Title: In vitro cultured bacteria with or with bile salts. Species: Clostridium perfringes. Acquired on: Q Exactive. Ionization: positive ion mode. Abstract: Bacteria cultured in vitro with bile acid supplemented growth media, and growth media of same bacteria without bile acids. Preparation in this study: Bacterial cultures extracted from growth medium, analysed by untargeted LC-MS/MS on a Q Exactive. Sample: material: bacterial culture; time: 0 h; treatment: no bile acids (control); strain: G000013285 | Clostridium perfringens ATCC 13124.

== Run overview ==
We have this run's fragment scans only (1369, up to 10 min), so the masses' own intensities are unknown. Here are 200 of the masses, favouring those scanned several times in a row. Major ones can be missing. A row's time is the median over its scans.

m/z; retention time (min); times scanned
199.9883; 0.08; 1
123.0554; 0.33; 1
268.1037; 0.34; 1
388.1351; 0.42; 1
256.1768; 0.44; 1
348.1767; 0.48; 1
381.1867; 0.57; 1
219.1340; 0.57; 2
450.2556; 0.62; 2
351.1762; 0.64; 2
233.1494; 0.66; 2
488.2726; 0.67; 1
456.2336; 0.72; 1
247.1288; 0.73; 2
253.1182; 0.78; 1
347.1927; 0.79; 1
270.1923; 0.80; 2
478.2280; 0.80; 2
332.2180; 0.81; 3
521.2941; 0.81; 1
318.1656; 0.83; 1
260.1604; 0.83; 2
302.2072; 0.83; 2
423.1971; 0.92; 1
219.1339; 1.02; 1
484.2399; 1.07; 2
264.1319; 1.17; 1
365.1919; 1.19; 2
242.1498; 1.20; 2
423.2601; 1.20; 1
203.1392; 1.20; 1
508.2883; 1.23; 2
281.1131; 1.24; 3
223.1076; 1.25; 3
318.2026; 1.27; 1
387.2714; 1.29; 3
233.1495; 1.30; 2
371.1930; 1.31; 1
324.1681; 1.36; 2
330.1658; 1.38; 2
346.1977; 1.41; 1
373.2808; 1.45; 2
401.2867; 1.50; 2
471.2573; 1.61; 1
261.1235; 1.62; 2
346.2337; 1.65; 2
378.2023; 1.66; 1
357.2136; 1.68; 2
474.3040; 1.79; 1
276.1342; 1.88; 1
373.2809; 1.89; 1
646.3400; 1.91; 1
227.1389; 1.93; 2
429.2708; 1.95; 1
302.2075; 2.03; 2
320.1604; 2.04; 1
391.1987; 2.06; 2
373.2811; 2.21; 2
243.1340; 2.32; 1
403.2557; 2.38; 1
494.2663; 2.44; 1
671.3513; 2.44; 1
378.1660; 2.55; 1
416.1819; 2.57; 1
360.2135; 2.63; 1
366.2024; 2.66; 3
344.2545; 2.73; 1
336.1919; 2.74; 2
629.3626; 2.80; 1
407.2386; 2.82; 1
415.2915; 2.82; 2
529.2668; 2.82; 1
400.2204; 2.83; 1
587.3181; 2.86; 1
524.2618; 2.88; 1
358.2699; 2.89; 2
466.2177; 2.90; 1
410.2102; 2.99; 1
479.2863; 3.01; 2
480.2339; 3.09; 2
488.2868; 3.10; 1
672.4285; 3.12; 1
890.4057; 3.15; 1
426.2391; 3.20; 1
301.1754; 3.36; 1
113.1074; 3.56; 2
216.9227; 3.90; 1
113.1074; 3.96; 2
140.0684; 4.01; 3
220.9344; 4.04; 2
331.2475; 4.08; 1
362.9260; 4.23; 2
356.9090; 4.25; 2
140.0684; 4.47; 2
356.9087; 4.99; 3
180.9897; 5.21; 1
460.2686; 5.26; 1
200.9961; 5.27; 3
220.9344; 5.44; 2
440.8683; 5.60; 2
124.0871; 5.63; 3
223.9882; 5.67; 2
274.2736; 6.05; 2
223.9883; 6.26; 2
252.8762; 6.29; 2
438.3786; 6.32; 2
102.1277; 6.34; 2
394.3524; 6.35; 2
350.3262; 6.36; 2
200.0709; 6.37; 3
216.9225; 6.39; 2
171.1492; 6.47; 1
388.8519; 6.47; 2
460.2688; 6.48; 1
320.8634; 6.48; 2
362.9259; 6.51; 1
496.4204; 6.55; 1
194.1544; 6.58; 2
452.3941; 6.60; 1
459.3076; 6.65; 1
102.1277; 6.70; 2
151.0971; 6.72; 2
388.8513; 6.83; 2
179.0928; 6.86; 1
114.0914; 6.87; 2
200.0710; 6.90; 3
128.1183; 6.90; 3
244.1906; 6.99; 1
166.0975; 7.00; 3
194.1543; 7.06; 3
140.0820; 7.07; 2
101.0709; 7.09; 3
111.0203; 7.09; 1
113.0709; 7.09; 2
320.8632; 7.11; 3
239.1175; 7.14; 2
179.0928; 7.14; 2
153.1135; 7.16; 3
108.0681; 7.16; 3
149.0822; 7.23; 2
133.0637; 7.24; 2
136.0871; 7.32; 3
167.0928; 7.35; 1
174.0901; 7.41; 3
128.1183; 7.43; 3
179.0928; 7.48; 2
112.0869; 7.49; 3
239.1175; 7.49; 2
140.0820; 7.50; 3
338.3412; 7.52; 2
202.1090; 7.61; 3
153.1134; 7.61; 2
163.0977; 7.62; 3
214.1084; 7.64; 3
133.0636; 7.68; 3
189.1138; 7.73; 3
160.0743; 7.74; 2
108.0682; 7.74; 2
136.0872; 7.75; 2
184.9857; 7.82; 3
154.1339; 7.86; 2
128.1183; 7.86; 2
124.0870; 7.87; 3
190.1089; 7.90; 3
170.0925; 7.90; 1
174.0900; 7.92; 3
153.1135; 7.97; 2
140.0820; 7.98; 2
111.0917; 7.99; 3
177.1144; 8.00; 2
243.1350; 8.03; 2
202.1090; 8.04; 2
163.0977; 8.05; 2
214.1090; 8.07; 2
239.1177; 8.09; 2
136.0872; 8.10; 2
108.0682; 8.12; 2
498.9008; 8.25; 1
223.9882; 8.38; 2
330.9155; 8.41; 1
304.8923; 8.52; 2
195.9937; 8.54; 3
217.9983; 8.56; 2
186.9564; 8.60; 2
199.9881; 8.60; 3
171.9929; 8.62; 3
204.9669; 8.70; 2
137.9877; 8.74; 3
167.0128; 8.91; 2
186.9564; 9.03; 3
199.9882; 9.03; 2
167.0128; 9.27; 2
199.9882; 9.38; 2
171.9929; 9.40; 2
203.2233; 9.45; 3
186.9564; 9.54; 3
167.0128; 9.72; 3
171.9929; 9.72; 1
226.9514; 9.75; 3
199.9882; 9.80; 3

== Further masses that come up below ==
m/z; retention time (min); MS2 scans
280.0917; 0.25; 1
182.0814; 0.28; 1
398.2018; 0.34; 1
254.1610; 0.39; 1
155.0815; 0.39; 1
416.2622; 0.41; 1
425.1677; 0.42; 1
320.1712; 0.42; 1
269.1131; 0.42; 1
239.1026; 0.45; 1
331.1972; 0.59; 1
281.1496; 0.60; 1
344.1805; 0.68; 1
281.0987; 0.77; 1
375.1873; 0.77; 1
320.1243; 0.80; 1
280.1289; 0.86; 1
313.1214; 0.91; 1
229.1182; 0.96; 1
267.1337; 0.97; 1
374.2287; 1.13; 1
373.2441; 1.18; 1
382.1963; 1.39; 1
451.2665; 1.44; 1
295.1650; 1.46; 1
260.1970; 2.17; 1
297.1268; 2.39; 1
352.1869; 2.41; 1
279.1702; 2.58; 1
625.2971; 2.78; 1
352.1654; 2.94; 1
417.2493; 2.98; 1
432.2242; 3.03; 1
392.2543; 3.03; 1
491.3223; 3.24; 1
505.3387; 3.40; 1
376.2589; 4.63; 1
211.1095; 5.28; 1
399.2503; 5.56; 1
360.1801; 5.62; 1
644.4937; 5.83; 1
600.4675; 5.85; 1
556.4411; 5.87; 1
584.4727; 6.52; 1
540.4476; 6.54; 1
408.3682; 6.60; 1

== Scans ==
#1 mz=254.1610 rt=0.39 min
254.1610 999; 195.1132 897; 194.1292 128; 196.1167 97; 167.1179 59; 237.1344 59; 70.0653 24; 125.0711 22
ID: Tentatively Verpacamide A, NC(N)=NCCCC1NC(=O)C2CCCN2C1=O or a related isomer (C11H19N5O2, [M+H]+). Confidence 0.60. Likely class: Carboxylic acids and derivatives.
Peak assignments:
254.1610 = C11H20N5O2+ (precursor)
237.1344 = C11H17N4O2+ (NH3 lost)
195.1132 = C10H15N2O2+ (CH5N3 lost)
194.1292 = C10H16N3O+ (CH4N2O lost)
167.1179 = C9H15N2O+ (C2H5N3O lost)

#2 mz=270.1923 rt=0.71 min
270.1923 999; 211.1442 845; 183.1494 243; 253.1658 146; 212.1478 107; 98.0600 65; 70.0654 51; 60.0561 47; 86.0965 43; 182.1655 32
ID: Tentatively cyclo(L-Leu-Arg), CC(C)CC1NC(=O)C(CCCNC(=N)N)NC1=O or a related isomer (C12H23N5O2, [M+H]+). Confidence 0.51. Likely class: Carboxylic acids and derivatives.
Possible structures for C12H23N5O2 [M+H]+ (probability):
cyclo(L-Leu-Arg), CC(C)CC1NC(=O)C(CCCNC(=N)N)NC1=O: 0.36
CCC(C)C1NC(=O)C(CCCNC(=N)N)NC1=O (in silico): 0.08
none of these: 0.56
Peak assignments:
270.1923 = C12H24N5O2+ (precursor)
253.1658 = C12H21N4O2+ (NH3 lost)
211.1442 = C11H19N2O2+ (CH5N3 lost)
183.1494 = C10H19N2O+ (C2H5N3O lost)
98.0600 = C5H8NO+
86.0965 = C5H12N+
70.0654 = C4H8N+

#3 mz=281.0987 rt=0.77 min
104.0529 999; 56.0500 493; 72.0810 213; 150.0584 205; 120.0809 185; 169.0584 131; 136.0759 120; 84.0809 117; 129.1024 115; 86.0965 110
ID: Likely H-met-met-oh, CSCCC(N)C(=O)NC(CCSC)C(=O)O or a close isomer (C10H20N2O3S2, [M+H]+). Confidence 0.76.
Peak assignments:
150.0584 = C5H12NO2S+
136.0759 = C8H10NO+
129.1024 = C6H13N2O+
120.0809 = C8H10N+
104.0529 = C4H10NS+
86.0965 = C5H12N+
84.0809 = C5H10N+
72.0810 = C4H10N+
56.0500 = C3H6N+

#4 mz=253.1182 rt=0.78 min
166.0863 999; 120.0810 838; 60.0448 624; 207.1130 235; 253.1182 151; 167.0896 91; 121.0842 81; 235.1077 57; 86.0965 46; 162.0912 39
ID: [M+H]+ of Ser-phe (C12H16N2O4); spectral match. NC(CO)C(=O)NC(Cc1ccccc1)C(=O)O A positional isomer or stereoisomer could give the same spectrum.
Peak assignments:
253.1182 = C12H17N2O4+ (precursor)
235.1077 = C12H15N2O3+ (H2O lost)
207.1130 = C11H15N2O2+ (CH2O2 lost)
166.0863 = C9H12NO2+ (C3H5NO2 lost)
162.0912 = C10H12NO+ (C2H5NO3 lost)
120.0810 = C8H10N+ phenylalanine immonium
86.0965 = C5H12N+
60.0448 = C2H6NO+

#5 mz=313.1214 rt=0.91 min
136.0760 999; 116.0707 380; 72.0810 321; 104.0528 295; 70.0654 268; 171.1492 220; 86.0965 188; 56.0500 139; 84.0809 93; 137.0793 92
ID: Likely Tyr-Met, CSCCC(NC(=O)C(N)Cc1ccc(O)cc1)C(=O)O or a close isomer (C14H20N2O4S, [M+H]+). Confidence 0.72. Likely class: Carboxylic acids and derivatives.
Peak assignments:
136.0760 = C8H10NO+
116.0707 = C5H10NO2+
104.0528 = C4H10NS+
86.0965 = C5H12N+
84.0809 = C5H10N+
72.0810 = C4H10N+
70.0654 = C4H8N+
56.0500 = C3H6N+

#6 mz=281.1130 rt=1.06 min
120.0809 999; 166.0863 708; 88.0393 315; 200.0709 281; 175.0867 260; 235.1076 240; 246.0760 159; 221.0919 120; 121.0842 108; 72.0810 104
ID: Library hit: Asp-Phe; C13H16N2O5; [M+H]+; NC(CC(=O)O)C(O)=NC(Cc1ccccc1)C(=O)O.
Peak assignments:
246.0760 = C13H12NO4+ (H2O + NH3 lost)
235.1076 = C12H15N2O3+ (CH2O2 lost)
221.0919 = C11H13N2O3+ (C2H4O2 lost)
200.0709 = C12H10NO2+
175.0867 = C10H11N2O+
166.0863 = C9H12NO2+
120.0809 = C8H10N+ phenylalanine immonium
88.0393 = C3H6NO2+

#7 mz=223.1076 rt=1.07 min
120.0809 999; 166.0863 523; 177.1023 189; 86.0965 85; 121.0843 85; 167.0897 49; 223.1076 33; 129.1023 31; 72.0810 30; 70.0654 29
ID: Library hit: Glycyl-L-phenylalanine; C11H14N2O3; [M+H]+; NCC(=O)NC(Cc1ccccc1)C(=O)O. Class: Organic acids and derivatives > Carboxylic acids and derivatives.
Peak assignments:
223.1076 = C11H15N2O3+ (precursor)
177.1023 = C10H13N2O+ (CH2O2 lost)
166.0863 = C9H12NO2+ (C2H3NO lost)
120.0809 = C8H10N+ phenylalanine immonium

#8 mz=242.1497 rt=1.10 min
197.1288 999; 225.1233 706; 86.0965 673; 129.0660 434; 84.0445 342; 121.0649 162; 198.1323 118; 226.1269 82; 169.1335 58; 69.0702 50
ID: Tentatively CC(C)CC1NC(=O)C(CCC(N)=O)NC1=O or a related isomer (C11H19N3O3, [M+H]+). Confidence 0.63. Likely class: Carboxylic acids and derivatives.
Peak assignments:
225.1233 = C11H17N2O3+ (NH3 lost)
197.1288 = C10H17N2O2+ (CH3NO lost)
169.1335 = C9H17N2O+ (C2H3NO2 lost)
129.0660 = C5H9N2O2+
121.0649 = C8H9O+
86.0965 = C5H12N+
84.0445 = C4H6NO+
69.0702 = C5H9+

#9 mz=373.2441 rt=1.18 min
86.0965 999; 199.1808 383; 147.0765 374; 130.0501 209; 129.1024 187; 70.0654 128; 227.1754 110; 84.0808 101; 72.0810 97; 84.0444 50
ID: Tentatively Ile-Ile-Gln, CCC(C)C(N)C(=O)NC(C(=O)NC(CCC(N)=O)C(=O)O)C(C)CC or a related isomer (C17H32N4O5, [M+H]+). Confidence 0.52. Likely class: Polypeptides.
Possible structures for C17H32N4O5 [M+H]+ (probability):
Ile-Ile-Gln, CCC(C)C(N)C(=O)NC(C(=O)NC(CCC(N)=O)C(=O)O)C(C)CC: 0.12
Ile-Leu-Gln, CCC(C)C(N)C(=O)NC(CC(C)C)C(=O)NC(CCC(N)=O)C(=O)O: 0.04
Leu-Leu-Gln, CC(C)CC(N)C(=O)NC(CC(C)C)C(=O)NC(CCC(N)=O)C(=O)O: 0.03
none of these: 0.81
Peak assignments:
227.1754 = C12H23N2O2+
199.1808 = C11H23N2O+
147.0765 = C5H11N2O3+
130.0501 = C5H8NO3+
129.1024 = C6H13N2O+
86.0965 = C5H12N+
84.0808 = C5H10N+
84.0444 = C4H6NO+
72.0810 = C4H10N+
70.0654 = C4H8N+

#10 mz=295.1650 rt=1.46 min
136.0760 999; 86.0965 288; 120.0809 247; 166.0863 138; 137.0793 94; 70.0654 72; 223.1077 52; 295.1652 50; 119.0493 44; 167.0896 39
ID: [M+H]+ of H-Tyr-Leu-OH (C15H22N2O4); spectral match. CC(C)CC(NC(=O)C(N)Cc1ccc(O)cc1)C(=O)O Stereochemistry is not determined.
Peak assignments:
295.1652 = C15H23N2O4+ (precursor)
166.0863 = C9H12NO2+
136.0760 = C8H10NO+
120.0809 = C8H10N+
119.0493 = C8H7O+
86.0965 = C5H12N+
70.0654 = C4H8N+

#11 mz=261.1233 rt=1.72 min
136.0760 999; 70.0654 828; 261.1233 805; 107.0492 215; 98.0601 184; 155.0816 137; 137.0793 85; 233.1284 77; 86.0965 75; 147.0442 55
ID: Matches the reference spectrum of cyclo(tyrosyl-prolyl). Formula C14H16N2O3, ion [M+H]+, structure O=C1C(Cc2ccc(O)cc2)N=C(O)C2CCCN12. Compound class: Organic acids and derivatives / Carboxylic acids and derivatives.
Peak assignments:
261.1233 = C14H17N2O3+ (precursor)
233.1284 = C13H17N2O2+ (CO lost)
155.0816 = C7H11N2O2+
147.0442 = C9H7O2+
136.0760 = C8H10NO+ tyrosine immonium
107.0492 = C7H7O+ hydroxybenzyl
98.0601 = C5H8NO+
70.0654 = C4H8N+ pyrrolinium (proline/pyrrolidine immonium)

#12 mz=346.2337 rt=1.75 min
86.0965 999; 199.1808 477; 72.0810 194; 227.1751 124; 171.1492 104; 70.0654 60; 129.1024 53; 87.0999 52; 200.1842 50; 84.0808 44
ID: Tentatively Leu-Leu-Thr, CC(C)CC(N)C(=O)NC(CC(C)C)C(=O)NC(C(=O)O)C(C)O or a related isomer (C16H31N3O5, [M+H]+). Confidence 0.51. Likely class: Polypeptides.
Peak assignments:
227.1751 = C12H23N2O2+
199.1808 = C11H23N2O+
171.1492 = C9H19N2O+
129.1024 = C6H13N2O+
86.0965 = C5H12N+
84.0808 = C5H10N+
72.0810 = C4H10N+
70.0654 = C4H8N+

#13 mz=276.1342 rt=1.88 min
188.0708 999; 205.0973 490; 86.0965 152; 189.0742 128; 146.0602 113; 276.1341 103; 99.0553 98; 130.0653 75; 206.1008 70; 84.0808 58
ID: Likely Alanyl-tryptophan, CC(N)C(=O)NC(Cc1c[nH]c2ccccc12)C(=O)O or a close isomer (C14H17N3O3, [M+H]+). Confidence 0.72. Likely class: Carboxylic acids and derivatives.
Peak assignments:
276.1341 = C14H18N3O3+ (precursor)
205.0973 = C11H13N2O2+ (C3H5NO lost)
188.0708 = C11H10NO2+ (C3H8N2O lost)
146.0602 = C9H8NO+
130.0653 = C9H8N+
99.0553 = C4H7N2O+
86.0965 = C5H12N+
84.0808 = C5H10N+

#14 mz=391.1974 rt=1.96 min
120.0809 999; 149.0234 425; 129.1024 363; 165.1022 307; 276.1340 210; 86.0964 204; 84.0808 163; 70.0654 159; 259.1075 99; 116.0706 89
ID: Tentatively Phe-Gln-Pro, NC(=O)CCC(NC(=O)C(N)Cc1ccccc1)C(=O)N1CCCC1C(=O)O or a related isomer (C19H26N4O5, [M+H]+). Confidence 0.68. Likely class: Carboxylic acids and derivatives.
Peak assignments:
276.1340 = C14H18N3O3+
259.1075 = C14H15N2O3+
165.1022 = C9H13N2O+
149.0234 = C8H5O3+
129.1024 = C6H13N2O+
120.0809 = C8H10N+
116.0706 = C5H10NO2+
86.0964 = C5H12N+
84.0808 = C5H10N+
70.0654 = C4H8N+

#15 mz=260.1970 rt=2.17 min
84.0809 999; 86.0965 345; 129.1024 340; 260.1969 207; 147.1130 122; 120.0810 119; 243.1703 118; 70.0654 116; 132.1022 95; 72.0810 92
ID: H-Lys-Leu-OH, CC(C)CC(NC(=O)C(N)CCCCN)C(=O)O or a close isomer (C12H25N3O3, [M+H]+). Confidence 0.91. Likely class: Carboxylic acids and derivatives.
Possible structures for C12H25N3O3 [M+H]+ (probability):
H-Lys-Leu-OH, CC(C)CC(NC(=O)C(N)CCCCN)C(=O)O: 0.27
Lysyl-Isoleucine, CCC(C)C(NC(=O)C(N)CCCCN)C(=O)O: 0.04
none of these: 0.69
Peak assignments:
260.1969 = C12H26N3O3+ (precursor)
243.1703 = C12H23N2O3+ (NH3 lost)
147.1130 = C6H15N2O2+
132.1022 = C6H14NO2+
129.1024 = C6H13N2O+
120.0810 = C8H10N+
86.0965 = C5H12N+
84.0809 = C5H10N+
72.0810 = C4H10N+
70.0654 = C4H8N+

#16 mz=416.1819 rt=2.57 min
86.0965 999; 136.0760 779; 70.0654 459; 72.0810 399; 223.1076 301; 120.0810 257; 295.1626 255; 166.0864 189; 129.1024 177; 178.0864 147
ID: Tentatively Tyr-Ser-Phe, NC(Cc1ccc(O)cc1)C(=O)NC(CO)C(=O)NC(Cc1ccccc1)C(=O)O or a related isomer (C21H25N3O6, [M+H]+). Confidence 0.52.
Possible structures for C21H25N3O6 [M+H]+ (probability):
Tyr-Ser-Phe, NC(Cc1ccc(O)cc1)C(=O)NC(CO)C(=O)NC(Cc1ccccc1)C(=O)O: 0.23
Ser-Tyr-Phe, NC(CO)C(=O)NC(Cc1ccc(O)cc1)C(=O)NC(Cc1ccccc1)C(=O)O: 0.05
none of these: 0.72
Peak assignments:
223.1076 = C11H15N2O3+
178.0864 = C10H12NO2+
166.0864 = C9H12NO2+
136.0760 = C8H10NO+
129.1024 = C6H13N2O+
120.0810 = C8H10N+
86.0965 = C5H12N+
72.0810 = C4H10N+
70.0654 = C4H8N+

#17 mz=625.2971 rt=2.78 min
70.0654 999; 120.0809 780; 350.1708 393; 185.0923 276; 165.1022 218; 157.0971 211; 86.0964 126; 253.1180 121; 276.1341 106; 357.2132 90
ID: Tentatively NC(=O)CCC(NC(=O)C(N)Cc1ccccc1)C(=O)N1CCCC1C(=O)NC(CO)C(=O)NC(Cc1ccccc1)C(=O)O or a related isomer (C31H40N6O8, [M+H]+). Confidence 0.61. Likely class: Carboxylic acids and derivatives.
Peak assignments:
357.2132 = C16H29N4O5+
350.1708 = C17H24N3O5+
276.1341 = C14H18N3O3+
253.1180 = C12H17N2O4+
185.0923 = C8H13N2O3+
165.1022 = C9H13N2O+
157.0971 = C7H13N2O2+
120.0809 = C8H10N+
86.0964 = C5H12N+
70.0654 = C4H8N+

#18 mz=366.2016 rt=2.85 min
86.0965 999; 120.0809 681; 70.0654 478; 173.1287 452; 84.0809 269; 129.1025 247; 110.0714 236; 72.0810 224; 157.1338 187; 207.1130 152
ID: Tentatively Leu-Ser-Phe, CC(C)CC(N)C(=O)NC(CO)C(=O)NC(Cc1ccccc1)C(=O)O or a related isomer (C18H27N3O5, [M+H]+). Confidence 0.52. Likely class: Polypeptides.
Peak assignments:
207.1130 = C11H15N2O2+
173.1287 = C8H17N2O2+
157.1338 = C8H17N2O+
129.1025 = C6H13N2O+
120.0809 = C8H10N+
110.0714 = C5H8N3+
86.0965 = C5H12N+
84.0809 = C5H10N+
72.0810 = C4H10N+
70.0654 = C4H8N+

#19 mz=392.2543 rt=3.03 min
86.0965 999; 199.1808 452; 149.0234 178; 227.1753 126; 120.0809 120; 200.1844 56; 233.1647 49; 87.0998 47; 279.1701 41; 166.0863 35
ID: Tentatively Leu-Leu-Phe, CC(C)CC(N)C(=O)NC(CC(C)C)C(=O)NC(Cc1ccccc1)C(=O)O or a related isomer (C21H33N3O4, [M+H]+). Confidence 0.52. Likely class: Polypeptides.
Possible structures for C21H33N3O4 [M+H]+ (probability):
Leu-Leu-Phe, CC(C)CC(N)C(=O)NC(CC(C)C)C(=O)NC(Cc1ccccc1)C(=O)O: 0.23
Leu-Ile-Phe, CCC(C)C(NC(=O)C(N)CC(C)C)C(=O)NC(Cc1ccccc1)C(=O)O: 0.10
Ile-Leu-Phe, CCC(C)C(N)C(=O)NC(CC(C)C)C(=O)NC(Cc1ccccc1)C(=O)O: 0.06
Ile-Ile-Phe, CCC(C)C(N)C(=O)NC(C(=O)NC(Cc1ccccc1)C(=O)O)C(C)CC: 0.06
none of these: 0.55
Peak assignments:
279.1701 = C15H23N2O3+
233.1647 = C14H21N2O+
227.1753 = C12H23N2O2+
199.1808 = C11H23N2O+
149.0234 = C8H5O3+
120.0809 = C8H10N+
86.0965 = C5H12N+

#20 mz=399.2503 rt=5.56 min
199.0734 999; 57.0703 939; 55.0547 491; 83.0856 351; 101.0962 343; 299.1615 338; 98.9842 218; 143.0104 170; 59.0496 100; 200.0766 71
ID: Tri(butoxyethyl)phosphate, CCCCOCCOP(=O)(OCCOCCCC)OCCOCCCC; C18H39O7P, [M+H]+. No standard was run. Confidence 0.96. Likely class: Organic phosphoric acids and derivatives.
Possible structures for C18H39O7P [M+H]+ (probability):
Tri(butoxyethyl)phosphate, CCCCOCCOP(=O)(OCCOCCCC)OCCOCCCC: 0.96
none of these: 0.04
Peak assignments:
299.1615 = C12H28O6P+
199.0734 = C6H16O5P+
143.0104 = C2H8O5P+
101.0962 = C6H13O+
98.9842 = H4O4P+
83.0856 = C6H11+
59.0496 = C3H7O+
57.0703 = C4H9+
55.0547 = C4H7+

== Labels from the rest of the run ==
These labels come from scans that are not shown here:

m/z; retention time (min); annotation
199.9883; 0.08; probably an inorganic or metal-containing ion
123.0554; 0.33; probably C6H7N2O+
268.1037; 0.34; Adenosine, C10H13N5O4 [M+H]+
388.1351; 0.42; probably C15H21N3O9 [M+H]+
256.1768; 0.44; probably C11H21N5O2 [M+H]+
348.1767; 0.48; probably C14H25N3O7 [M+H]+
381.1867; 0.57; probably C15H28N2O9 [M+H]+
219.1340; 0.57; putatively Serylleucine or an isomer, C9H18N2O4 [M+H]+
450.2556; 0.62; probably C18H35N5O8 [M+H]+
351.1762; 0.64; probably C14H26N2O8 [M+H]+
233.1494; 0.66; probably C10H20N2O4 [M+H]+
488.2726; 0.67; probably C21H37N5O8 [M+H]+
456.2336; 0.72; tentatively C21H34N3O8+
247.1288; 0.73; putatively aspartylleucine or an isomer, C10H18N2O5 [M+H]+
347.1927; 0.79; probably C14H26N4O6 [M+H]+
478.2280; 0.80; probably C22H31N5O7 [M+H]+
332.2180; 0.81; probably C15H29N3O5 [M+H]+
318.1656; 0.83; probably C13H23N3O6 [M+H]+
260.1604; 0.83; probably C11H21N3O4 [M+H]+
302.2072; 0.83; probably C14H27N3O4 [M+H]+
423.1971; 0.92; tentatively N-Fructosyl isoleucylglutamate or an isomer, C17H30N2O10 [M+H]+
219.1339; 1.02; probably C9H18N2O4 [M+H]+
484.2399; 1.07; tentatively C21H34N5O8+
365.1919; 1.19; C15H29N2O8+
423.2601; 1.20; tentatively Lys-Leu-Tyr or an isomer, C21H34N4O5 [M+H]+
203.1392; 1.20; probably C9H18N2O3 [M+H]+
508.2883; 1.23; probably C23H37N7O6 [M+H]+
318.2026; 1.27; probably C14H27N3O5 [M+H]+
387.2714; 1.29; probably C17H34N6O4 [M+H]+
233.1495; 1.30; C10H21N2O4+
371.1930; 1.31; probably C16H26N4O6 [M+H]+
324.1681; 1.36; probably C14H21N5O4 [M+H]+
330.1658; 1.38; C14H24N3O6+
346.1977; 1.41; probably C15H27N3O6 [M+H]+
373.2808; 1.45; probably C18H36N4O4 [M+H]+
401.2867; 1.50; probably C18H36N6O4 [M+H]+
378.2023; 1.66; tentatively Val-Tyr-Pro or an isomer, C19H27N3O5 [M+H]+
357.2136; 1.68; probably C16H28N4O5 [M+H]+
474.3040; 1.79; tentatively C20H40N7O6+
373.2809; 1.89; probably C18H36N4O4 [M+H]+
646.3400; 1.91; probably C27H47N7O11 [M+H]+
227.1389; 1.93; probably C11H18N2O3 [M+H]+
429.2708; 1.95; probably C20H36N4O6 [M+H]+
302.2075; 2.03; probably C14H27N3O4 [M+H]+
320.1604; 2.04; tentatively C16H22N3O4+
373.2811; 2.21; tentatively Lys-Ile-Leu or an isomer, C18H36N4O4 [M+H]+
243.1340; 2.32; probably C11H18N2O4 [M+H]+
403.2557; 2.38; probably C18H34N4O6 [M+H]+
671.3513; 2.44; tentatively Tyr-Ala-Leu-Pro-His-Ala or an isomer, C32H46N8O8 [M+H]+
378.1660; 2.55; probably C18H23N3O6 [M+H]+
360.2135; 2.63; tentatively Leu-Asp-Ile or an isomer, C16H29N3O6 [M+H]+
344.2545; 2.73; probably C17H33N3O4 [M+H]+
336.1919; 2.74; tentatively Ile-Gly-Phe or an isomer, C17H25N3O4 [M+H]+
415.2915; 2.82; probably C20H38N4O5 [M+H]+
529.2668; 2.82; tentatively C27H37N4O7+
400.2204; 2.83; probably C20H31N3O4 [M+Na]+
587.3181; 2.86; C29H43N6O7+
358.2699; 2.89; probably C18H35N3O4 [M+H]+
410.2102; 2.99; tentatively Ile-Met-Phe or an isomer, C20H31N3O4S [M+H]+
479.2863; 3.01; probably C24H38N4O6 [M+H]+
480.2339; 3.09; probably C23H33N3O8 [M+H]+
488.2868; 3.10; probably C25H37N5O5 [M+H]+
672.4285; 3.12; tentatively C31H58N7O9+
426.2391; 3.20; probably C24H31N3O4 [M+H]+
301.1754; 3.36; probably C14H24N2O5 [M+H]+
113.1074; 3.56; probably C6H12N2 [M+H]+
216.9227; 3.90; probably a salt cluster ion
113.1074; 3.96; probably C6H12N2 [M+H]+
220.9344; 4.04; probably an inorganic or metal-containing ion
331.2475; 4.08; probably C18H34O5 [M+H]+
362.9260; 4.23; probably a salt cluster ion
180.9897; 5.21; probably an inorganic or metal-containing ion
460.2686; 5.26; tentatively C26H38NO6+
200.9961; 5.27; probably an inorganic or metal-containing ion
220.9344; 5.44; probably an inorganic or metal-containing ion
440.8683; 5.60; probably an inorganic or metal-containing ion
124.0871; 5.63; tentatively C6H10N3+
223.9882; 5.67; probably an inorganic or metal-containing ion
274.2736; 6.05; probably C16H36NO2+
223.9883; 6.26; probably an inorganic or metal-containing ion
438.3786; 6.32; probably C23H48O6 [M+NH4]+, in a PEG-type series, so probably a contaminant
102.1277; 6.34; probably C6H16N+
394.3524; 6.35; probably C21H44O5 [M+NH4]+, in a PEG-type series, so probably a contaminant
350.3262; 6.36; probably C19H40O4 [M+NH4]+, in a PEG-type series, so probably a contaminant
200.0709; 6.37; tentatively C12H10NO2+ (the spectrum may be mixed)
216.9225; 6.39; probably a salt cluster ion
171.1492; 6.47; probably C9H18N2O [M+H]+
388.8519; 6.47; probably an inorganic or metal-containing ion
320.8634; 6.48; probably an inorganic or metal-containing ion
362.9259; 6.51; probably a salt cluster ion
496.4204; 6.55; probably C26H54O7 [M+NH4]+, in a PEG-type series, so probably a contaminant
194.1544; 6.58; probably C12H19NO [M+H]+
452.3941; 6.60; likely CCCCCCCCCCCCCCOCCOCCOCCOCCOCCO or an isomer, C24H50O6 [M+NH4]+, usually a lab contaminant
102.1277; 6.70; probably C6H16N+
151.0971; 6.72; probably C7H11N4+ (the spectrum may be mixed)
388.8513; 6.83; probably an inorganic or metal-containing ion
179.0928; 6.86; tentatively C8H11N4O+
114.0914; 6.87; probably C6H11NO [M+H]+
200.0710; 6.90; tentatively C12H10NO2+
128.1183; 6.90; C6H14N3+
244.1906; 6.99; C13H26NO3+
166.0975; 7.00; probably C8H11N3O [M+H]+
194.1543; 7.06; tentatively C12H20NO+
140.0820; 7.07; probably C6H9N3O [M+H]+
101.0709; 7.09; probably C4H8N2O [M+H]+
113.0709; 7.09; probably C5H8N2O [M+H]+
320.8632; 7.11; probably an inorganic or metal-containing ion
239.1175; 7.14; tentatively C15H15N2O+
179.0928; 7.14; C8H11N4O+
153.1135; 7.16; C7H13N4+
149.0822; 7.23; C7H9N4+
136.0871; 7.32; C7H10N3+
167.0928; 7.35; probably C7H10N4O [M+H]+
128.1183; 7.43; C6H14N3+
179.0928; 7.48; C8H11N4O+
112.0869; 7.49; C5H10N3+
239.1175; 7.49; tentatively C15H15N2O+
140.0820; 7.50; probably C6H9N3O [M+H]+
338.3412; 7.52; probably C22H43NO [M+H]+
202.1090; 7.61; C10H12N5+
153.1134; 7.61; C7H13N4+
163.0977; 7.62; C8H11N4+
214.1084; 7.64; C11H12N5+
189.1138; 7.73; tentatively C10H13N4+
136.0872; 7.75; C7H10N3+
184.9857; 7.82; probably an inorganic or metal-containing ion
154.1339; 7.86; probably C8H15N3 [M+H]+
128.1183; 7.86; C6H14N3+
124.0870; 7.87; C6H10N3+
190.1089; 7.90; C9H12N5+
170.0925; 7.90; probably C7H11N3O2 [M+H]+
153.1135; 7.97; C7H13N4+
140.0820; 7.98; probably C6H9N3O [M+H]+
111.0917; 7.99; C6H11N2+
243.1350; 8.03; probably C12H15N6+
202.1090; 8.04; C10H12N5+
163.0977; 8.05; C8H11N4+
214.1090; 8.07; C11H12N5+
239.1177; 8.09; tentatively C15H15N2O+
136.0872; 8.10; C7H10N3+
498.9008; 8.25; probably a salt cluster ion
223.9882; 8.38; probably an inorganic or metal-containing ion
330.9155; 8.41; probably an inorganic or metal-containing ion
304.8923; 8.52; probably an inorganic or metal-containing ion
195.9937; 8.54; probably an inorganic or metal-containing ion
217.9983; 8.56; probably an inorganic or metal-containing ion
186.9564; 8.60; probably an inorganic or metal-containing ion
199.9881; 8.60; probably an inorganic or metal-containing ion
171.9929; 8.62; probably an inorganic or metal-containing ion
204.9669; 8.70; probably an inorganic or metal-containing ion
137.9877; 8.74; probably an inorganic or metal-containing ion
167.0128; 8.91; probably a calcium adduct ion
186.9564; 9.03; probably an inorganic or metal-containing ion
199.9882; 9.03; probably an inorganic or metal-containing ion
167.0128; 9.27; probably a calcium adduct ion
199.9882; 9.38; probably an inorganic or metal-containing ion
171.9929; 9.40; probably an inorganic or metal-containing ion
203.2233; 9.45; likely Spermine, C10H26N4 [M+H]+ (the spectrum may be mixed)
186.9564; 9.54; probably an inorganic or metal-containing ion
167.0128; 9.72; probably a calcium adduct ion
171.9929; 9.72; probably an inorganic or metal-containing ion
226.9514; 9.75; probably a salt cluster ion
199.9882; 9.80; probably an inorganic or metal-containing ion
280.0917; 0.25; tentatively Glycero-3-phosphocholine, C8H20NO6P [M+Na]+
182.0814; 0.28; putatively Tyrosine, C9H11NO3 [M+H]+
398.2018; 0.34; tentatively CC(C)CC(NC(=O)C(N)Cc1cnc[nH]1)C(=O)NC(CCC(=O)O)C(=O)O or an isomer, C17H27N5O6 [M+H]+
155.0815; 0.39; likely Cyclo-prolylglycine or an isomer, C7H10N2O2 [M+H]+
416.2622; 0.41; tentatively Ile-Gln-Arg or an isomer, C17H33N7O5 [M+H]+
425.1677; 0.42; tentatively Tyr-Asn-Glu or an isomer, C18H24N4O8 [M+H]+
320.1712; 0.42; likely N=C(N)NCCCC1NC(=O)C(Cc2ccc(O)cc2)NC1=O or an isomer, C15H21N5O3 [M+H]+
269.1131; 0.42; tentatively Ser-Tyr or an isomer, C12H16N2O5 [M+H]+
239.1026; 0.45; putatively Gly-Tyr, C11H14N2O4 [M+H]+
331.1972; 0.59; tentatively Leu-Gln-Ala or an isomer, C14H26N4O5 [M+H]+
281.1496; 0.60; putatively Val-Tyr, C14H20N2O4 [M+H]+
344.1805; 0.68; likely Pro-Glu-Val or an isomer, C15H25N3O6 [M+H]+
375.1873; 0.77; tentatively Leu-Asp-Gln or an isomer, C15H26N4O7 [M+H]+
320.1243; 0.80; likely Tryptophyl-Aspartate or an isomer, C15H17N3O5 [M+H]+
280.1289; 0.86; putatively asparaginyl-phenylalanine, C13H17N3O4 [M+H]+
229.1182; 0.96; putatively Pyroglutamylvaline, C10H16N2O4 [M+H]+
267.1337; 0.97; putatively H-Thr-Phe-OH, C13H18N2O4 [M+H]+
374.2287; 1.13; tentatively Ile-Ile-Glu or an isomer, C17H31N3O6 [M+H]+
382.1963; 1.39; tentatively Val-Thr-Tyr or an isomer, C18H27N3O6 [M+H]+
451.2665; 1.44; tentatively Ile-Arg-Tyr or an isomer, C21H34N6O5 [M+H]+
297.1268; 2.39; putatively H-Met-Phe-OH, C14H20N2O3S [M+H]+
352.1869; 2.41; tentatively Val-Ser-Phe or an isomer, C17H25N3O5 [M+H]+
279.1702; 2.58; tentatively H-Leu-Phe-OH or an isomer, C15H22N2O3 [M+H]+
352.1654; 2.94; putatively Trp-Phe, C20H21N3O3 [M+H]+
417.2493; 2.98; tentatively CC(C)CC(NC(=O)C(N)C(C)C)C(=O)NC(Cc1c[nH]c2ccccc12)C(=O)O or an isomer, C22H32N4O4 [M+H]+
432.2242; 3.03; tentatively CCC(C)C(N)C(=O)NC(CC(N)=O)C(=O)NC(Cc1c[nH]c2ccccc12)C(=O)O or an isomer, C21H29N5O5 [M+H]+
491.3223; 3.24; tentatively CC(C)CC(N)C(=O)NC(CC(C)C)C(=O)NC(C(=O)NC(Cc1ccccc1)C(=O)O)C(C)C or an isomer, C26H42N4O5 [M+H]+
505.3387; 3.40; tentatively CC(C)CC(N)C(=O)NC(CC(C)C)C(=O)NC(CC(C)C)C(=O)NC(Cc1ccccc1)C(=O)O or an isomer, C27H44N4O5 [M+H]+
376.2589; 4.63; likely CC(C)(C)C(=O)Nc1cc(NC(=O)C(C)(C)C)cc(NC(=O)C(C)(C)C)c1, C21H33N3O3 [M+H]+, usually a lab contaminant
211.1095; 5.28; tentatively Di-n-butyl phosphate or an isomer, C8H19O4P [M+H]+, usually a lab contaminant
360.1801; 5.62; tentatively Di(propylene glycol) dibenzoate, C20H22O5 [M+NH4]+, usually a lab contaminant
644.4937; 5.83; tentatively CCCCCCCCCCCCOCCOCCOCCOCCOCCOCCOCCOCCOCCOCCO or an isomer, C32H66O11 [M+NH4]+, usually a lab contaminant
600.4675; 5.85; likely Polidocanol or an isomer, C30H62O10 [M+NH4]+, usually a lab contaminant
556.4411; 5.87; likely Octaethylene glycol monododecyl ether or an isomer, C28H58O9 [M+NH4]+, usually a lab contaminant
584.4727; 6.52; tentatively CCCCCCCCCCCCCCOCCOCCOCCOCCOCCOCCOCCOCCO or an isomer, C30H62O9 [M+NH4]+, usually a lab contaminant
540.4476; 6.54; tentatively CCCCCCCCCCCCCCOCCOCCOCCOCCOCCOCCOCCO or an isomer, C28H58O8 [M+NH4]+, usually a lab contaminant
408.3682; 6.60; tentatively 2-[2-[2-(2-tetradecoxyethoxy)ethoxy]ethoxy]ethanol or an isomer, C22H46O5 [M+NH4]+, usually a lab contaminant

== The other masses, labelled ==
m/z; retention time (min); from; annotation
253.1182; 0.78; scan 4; putatively Ser-phe, C12H16N2O4 [M+H]+
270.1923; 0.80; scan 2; tentatively cyclo(L-Leu-Arg) or an isomer, C12H23N5O2 [M+H]+
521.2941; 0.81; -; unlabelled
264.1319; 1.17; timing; probably [M+Na]+ of the molecule that gives 242.1498 (tentatively CC(C)CC1NC(=O)C(CCC(N)=O)NC1=O or an isomer)
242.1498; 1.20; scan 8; tentatively CC(C)CC1NC(=O)C(CCC(N)=O)NC1=O or an isomer, C11H19N3O3 [M+H]+
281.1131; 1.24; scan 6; putatively Asp-Phe, C13H16N2O5 [M+H]+
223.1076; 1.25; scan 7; putatively Glycyl-L-phenylalanine, C11H14N2O3 [M+H]+
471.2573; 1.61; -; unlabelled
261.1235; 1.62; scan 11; putatively cyclo(tyrosyl-prolyl), C14H16N2O3 [M+H]+
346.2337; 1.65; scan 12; tentatively Leu-Leu-Thr or an isomer, C16H31N3O5 [M+H]+
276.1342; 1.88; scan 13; likely Alanyl-tryptophan or an isomer, C14H17N3O3 [M+H]+
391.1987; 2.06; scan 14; tentatively Phe-Gln-Pro or an isomer, C19H26N4O5 [M+H]+
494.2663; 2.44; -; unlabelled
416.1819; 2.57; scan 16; tentatively Tyr-Ser-Phe or an isomer, C21H25N3O6 [M+H]+
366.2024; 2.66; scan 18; tentatively Leu-Ser-Phe or an isomer, C18H27N3O5 [M+H]+
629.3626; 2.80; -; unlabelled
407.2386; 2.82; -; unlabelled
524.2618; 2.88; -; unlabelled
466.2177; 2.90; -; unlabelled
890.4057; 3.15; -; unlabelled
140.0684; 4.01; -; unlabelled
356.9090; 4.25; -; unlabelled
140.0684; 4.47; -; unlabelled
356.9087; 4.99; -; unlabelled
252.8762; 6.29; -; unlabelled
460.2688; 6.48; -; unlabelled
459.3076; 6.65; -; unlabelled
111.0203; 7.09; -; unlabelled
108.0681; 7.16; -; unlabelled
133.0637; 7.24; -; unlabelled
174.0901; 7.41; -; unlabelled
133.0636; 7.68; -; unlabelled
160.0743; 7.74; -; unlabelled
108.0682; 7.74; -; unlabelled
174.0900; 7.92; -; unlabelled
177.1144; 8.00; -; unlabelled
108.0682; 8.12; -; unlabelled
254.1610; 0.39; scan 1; tentatively Verpacamide A or an isomer, C11H19N5O2 [M+H]+
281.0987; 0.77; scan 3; likely H-met-met-oh or an isomer, C10H20N2O3S2 [M+H]+
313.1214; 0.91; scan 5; likely Tyr-Met or an isomer, C14H20N2O4S [M+H]+
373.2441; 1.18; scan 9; tentatively Ile-Ile-Gln or an isomer, C17H32N4O5 [M+H]+
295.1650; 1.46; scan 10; putatively H-Tyr-Leu-OH or an isomer, C15H22N2O4 [M+H]+
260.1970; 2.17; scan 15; H-Lys-Leu-OH or an isomer, C12H25N3O3 [M+H]+
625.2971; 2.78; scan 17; tentatively NC(=O)CCC(NC(=O)C(N)Cc1ccccc1)C(=O)N1CCCC1C(=O)NC(CO)C(=O)NC(Cc1ccccc1)C(=O)O or an isomer, C31H40N6O8 [M+H]+
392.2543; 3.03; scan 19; tentatively Leu-Leu-Phe or an isomer, C21H33N3O4 [M+H]+
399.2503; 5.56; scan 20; Tri(butoxyethyl)phosphate, C18H39O7P [M+H]+, usually a lab contaminant

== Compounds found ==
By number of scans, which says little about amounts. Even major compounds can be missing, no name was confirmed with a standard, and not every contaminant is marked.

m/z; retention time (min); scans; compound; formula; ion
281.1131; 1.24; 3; putatively Asp-Phe; C13H16N2O5; [M+H]+
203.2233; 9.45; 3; likely Spermine (the spectrum may be mixed); C10H26N4; [M+H]+
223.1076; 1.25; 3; putatively Glycyl-L-phenylalanine; C11H14N2O3; [M+H]+
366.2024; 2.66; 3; tentatively Leu-Ser-Phe or an isomer; C18H27N3O5; [M+H]+
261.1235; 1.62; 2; putatively cyclo(tyrosyl-prolyl); C14H16N2O3; [M+H]+
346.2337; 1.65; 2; tentatively Leu-Leu-Thr or an isomer; C16H31N3O5; [M+H]+
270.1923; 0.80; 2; tentatively cyclo(L-Leu-Arg) or an isomer; C12H23N5O2; [M+H]+
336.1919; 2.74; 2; tentatively Ile-Gly-Phe or an isomer; C17H25N3O4; [M+H]+
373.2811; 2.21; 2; tentatively Lys-Ile-Leu or an isomer; C18H36N4O4; [M+H]+
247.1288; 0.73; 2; putatively aspartylleucine or an isomer; C10H18N2O5; [M+H]+
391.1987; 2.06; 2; tentatively Phe-Gln-Pro or an isomer; C19H26N4O5; [M+H]+
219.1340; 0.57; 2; putatively Serylleucine or an isomer; C9H18N2O4; [M+H]+
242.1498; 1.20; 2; tentatively CC(C)CC1NC(=O)C(CCC(N)=O)NC1=O or an isomer; C11H19N3O3; [M+H]+
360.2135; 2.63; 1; tentatively Leu-Asp-Ile or an isomer; C16H29N3O6; [M+H]+
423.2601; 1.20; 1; tentatively Lys-Leu-Tyr or an isomer; C21H34N4O5; [M+H]+
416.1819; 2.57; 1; tentatively Tyr-Ser-Phe or an isomer; C21H25N3O6; [M+H]+
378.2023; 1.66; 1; tentatively Val-Tyr-Pro or an isomer; C19H27N3O5; [M+H]+
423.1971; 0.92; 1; tentatively N-Fructosyl isoleucylglutamate or an isomer; C17H30N2O10; [M+H]+
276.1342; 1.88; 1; likely Alanyl-tryptophan or an isomer; C14H17N3O3; [M+H]+
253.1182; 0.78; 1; putatively Ser-phe; C12H16N2O4; [M+H]+
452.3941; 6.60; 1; likely CCCCCCCCCCCCCCOCCOCCOCCOCCOCCO or an isomer, usually a lab contaminant; C24H50O6; [M+NH4]+
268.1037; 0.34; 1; Adenosine; C10H13N5O4; [M+H]+
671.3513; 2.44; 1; tentatively Tyr-Ala-Leu-Pro-His-Ala or an isomer; C32H46N8O8; [M+H]+
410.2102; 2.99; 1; tentatively Ile-Met-Phe or an isomer; C20H31N3O4S; [M+H]+
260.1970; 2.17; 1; H-Lys-Leu-OH or an isomer; C12H25N3O3; [M+H]+
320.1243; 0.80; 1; likely Tryptophyl-Aspartate or an isomer; C15H17N3O5; [M+H]+
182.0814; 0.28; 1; putatively Tyrosine; C9H11NO3; [M+H]+
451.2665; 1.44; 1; tentatively Ile-Arg-Tyr or an isomer; C21H34N6O5; [M+H]+
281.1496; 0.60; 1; putatively Val-Tyr; C14H20N2O4; [M+H]+
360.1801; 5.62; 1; tentatively Di(propylene glycol) dibenzoate, usually a lab contaminant; C20H22O5; [M+NH4]+
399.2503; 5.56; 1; Tri(butoxyethyl)phosphate, usually a lab contaminant; C18H39O7P; [M+H]+
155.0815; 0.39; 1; likely Cyclo-prolylglycine or an isomer; C7H10N2O2; [M+H]+
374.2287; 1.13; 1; tentatively Ile-Ile-Glu or an isomer; C17H31N3O6; [M+H]+
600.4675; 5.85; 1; likely Polidocanol or an isomer, usually a lab contaminant; C30H62O10; [M+NH4]+
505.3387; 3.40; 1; tentatively CC(C)CC(N)C(=O)NC(CC(C)C)C(=O)NC(CC(C)C)C(=O)NC(Cc1ccccc1)C(=O)O or an isomer; C27H44N4O5; [M+H]+
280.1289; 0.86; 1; putatively asparaginyl-phenylalanine; C13H17N3O4; [M+H]+
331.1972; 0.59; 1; tentatively Leu-Gln-Ala or an isomer; C14H26N4O5; [M+H]+
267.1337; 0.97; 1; putatively H-Thr-Phe-OH; C13H18N2O4; [M+H]+
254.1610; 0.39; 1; tentatively Verpacamide A or an isomer; C11H19N5O2; [M+H]+
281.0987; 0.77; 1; likely H-met-met-oh or an isomer; C10H20N2O3S2; [M+H]+
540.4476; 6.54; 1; tentatively CCCCCCCCCCCCCCOCCOCCOCCOCCOCCOCCOCCO or an isomer, usually a lab contaminant; C28H58O8; [M+NH4]+
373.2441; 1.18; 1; tentatively Ile-Ile-Gln or an isomer; C17H32N4O5; [M+H]+
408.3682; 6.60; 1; tentatively 2-[2-[2-(2-tetradecoxyethoxy)ethoxy]ethoxy]ethanol or an isomer, usually a lab contaminant; C22H46O5; [M+NH4]+
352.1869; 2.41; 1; tentatively Val-Ser-Phe or an isomer; C17H25N3O5; [M+H]+
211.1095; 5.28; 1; tentatively Di-n-butyl phosphate or an isomer, usually a lab contaminant; C8H19O4P; [M+H]+
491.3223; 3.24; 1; tentatively CC(C)CC(N)C(=O)NC(CC(C)C)C(=O)NC(C(=O)NC(Cc1ccccc1)C(=O)O)C(C)C or an isomer; C26H42N4O5; [M+H]+
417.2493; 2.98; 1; tentatively CC(C)CC(NC(=O)C(N)C(C)C)C(=O)NC(Cc1c[nH]c2ccccc12)C(=O)O or an isomer; C22H32N4O4; [M+H]+
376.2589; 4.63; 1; likely CC(C)(C)C(=O)Nc1cc(NC(=O)C(C)(C)C)cc(NC(=O)C(C)(C)C)c1, usually a lab contaminant; C21H33N3O3; [M+H]+
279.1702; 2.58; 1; tentatively H-Leu-Phe-OH or an isomer; C15H22N2O3; [M+H]+
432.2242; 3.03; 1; tentatively CCC(C)C(N)C(=O)NC(CC(N)=O)C(=O)NC(Cc1c[nH]c2ccccc12)C(=O)O or an isomer; C21H29N5O5; [M+H]+
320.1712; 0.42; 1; likely N=C(N)NCCCC1NC(=O)C(Cc2ccc(O)cc2)NC1=O or an isomer; C15H21N5O3; [M+H]+
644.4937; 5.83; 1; tentatively CCCCCCCCCCCCOCCOCCOCCOCCOCCOCCOCCOCCOCCOCCO or an isomer, usually a lab contaminant; C32H66O11; [M+NH4]+
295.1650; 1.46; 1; putatively H-Tyr-Leu-OH or an isomer; C15H22N2O4; [M+H]+
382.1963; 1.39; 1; tentatively Val-Thr-Tyr or an isomer; C18H27N3O6; [M+H]+
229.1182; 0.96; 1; putatively Pyroglutamylvaline; C10H16N2O4; [M+H]+
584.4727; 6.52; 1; tentatively CCCCCCCCCCCCCCOCCOCCOCCOCCOCCOCCOCCOCCO or an isomer, usually a lab contaminant; C30H62O9; [M+NH4]+
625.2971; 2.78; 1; tentatively NC(=O)CCC(NC(=O)C(N)Cc1ccccc1)C(=O)N1CCCC1C(=O)NC(CO)C(=O)NC(Cc1ccccc1)C(=O)O or an isomer; C31H40N6O8; [M+H]+
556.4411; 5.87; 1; likely Octaethylene glycol monododecyl ether or an isomer, usually a lab contaminant; C28H58O9; [M+NH4]+
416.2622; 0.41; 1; tentatively Ile-Gln-Arg or an isomer; C17H33N7O5; [M+H]+
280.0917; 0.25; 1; tentatively Glycero-3-phosphocholine; C8H20NO6P; [M+Na]+
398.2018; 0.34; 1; tentatively CC(C)CC(NC(=O)C(N)Cc1cnc[nH]1)C(=O)NC(CCC(=O)O)C(=O)O or an isomer; C17H27N5O6; [M+H]+
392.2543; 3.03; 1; tentatively Leu-Leu-Phe or an isomer; C21H33N3O4; [M+H]+
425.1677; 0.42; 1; tentatively Tyr-Asn-Glu or an isomer; C18H24N4O8; [M+H]+
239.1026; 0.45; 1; putatively Gly-Tyr; C11H14N2O4; [M+H]+
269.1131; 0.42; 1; tentatively Ser-Tyr or an isomer; C12H16N2O5; [M+H]+
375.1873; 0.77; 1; tentatively Leu-Asp-Gln or an isomer; C15H26N4O7; [M+H]+
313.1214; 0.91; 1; likely Tyr-Met or an isomer; C14H20N2O4S; [M+H]+
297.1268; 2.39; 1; putatively H-Met-Phe-OH; C14H20N2O3S; [M+H]+
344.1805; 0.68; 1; likely Pro-Glu-Val or an isomer; C15H25N3O6; [M+H]+
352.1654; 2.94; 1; putatively Trp-Phe; C20H21N3O3; [M+H]+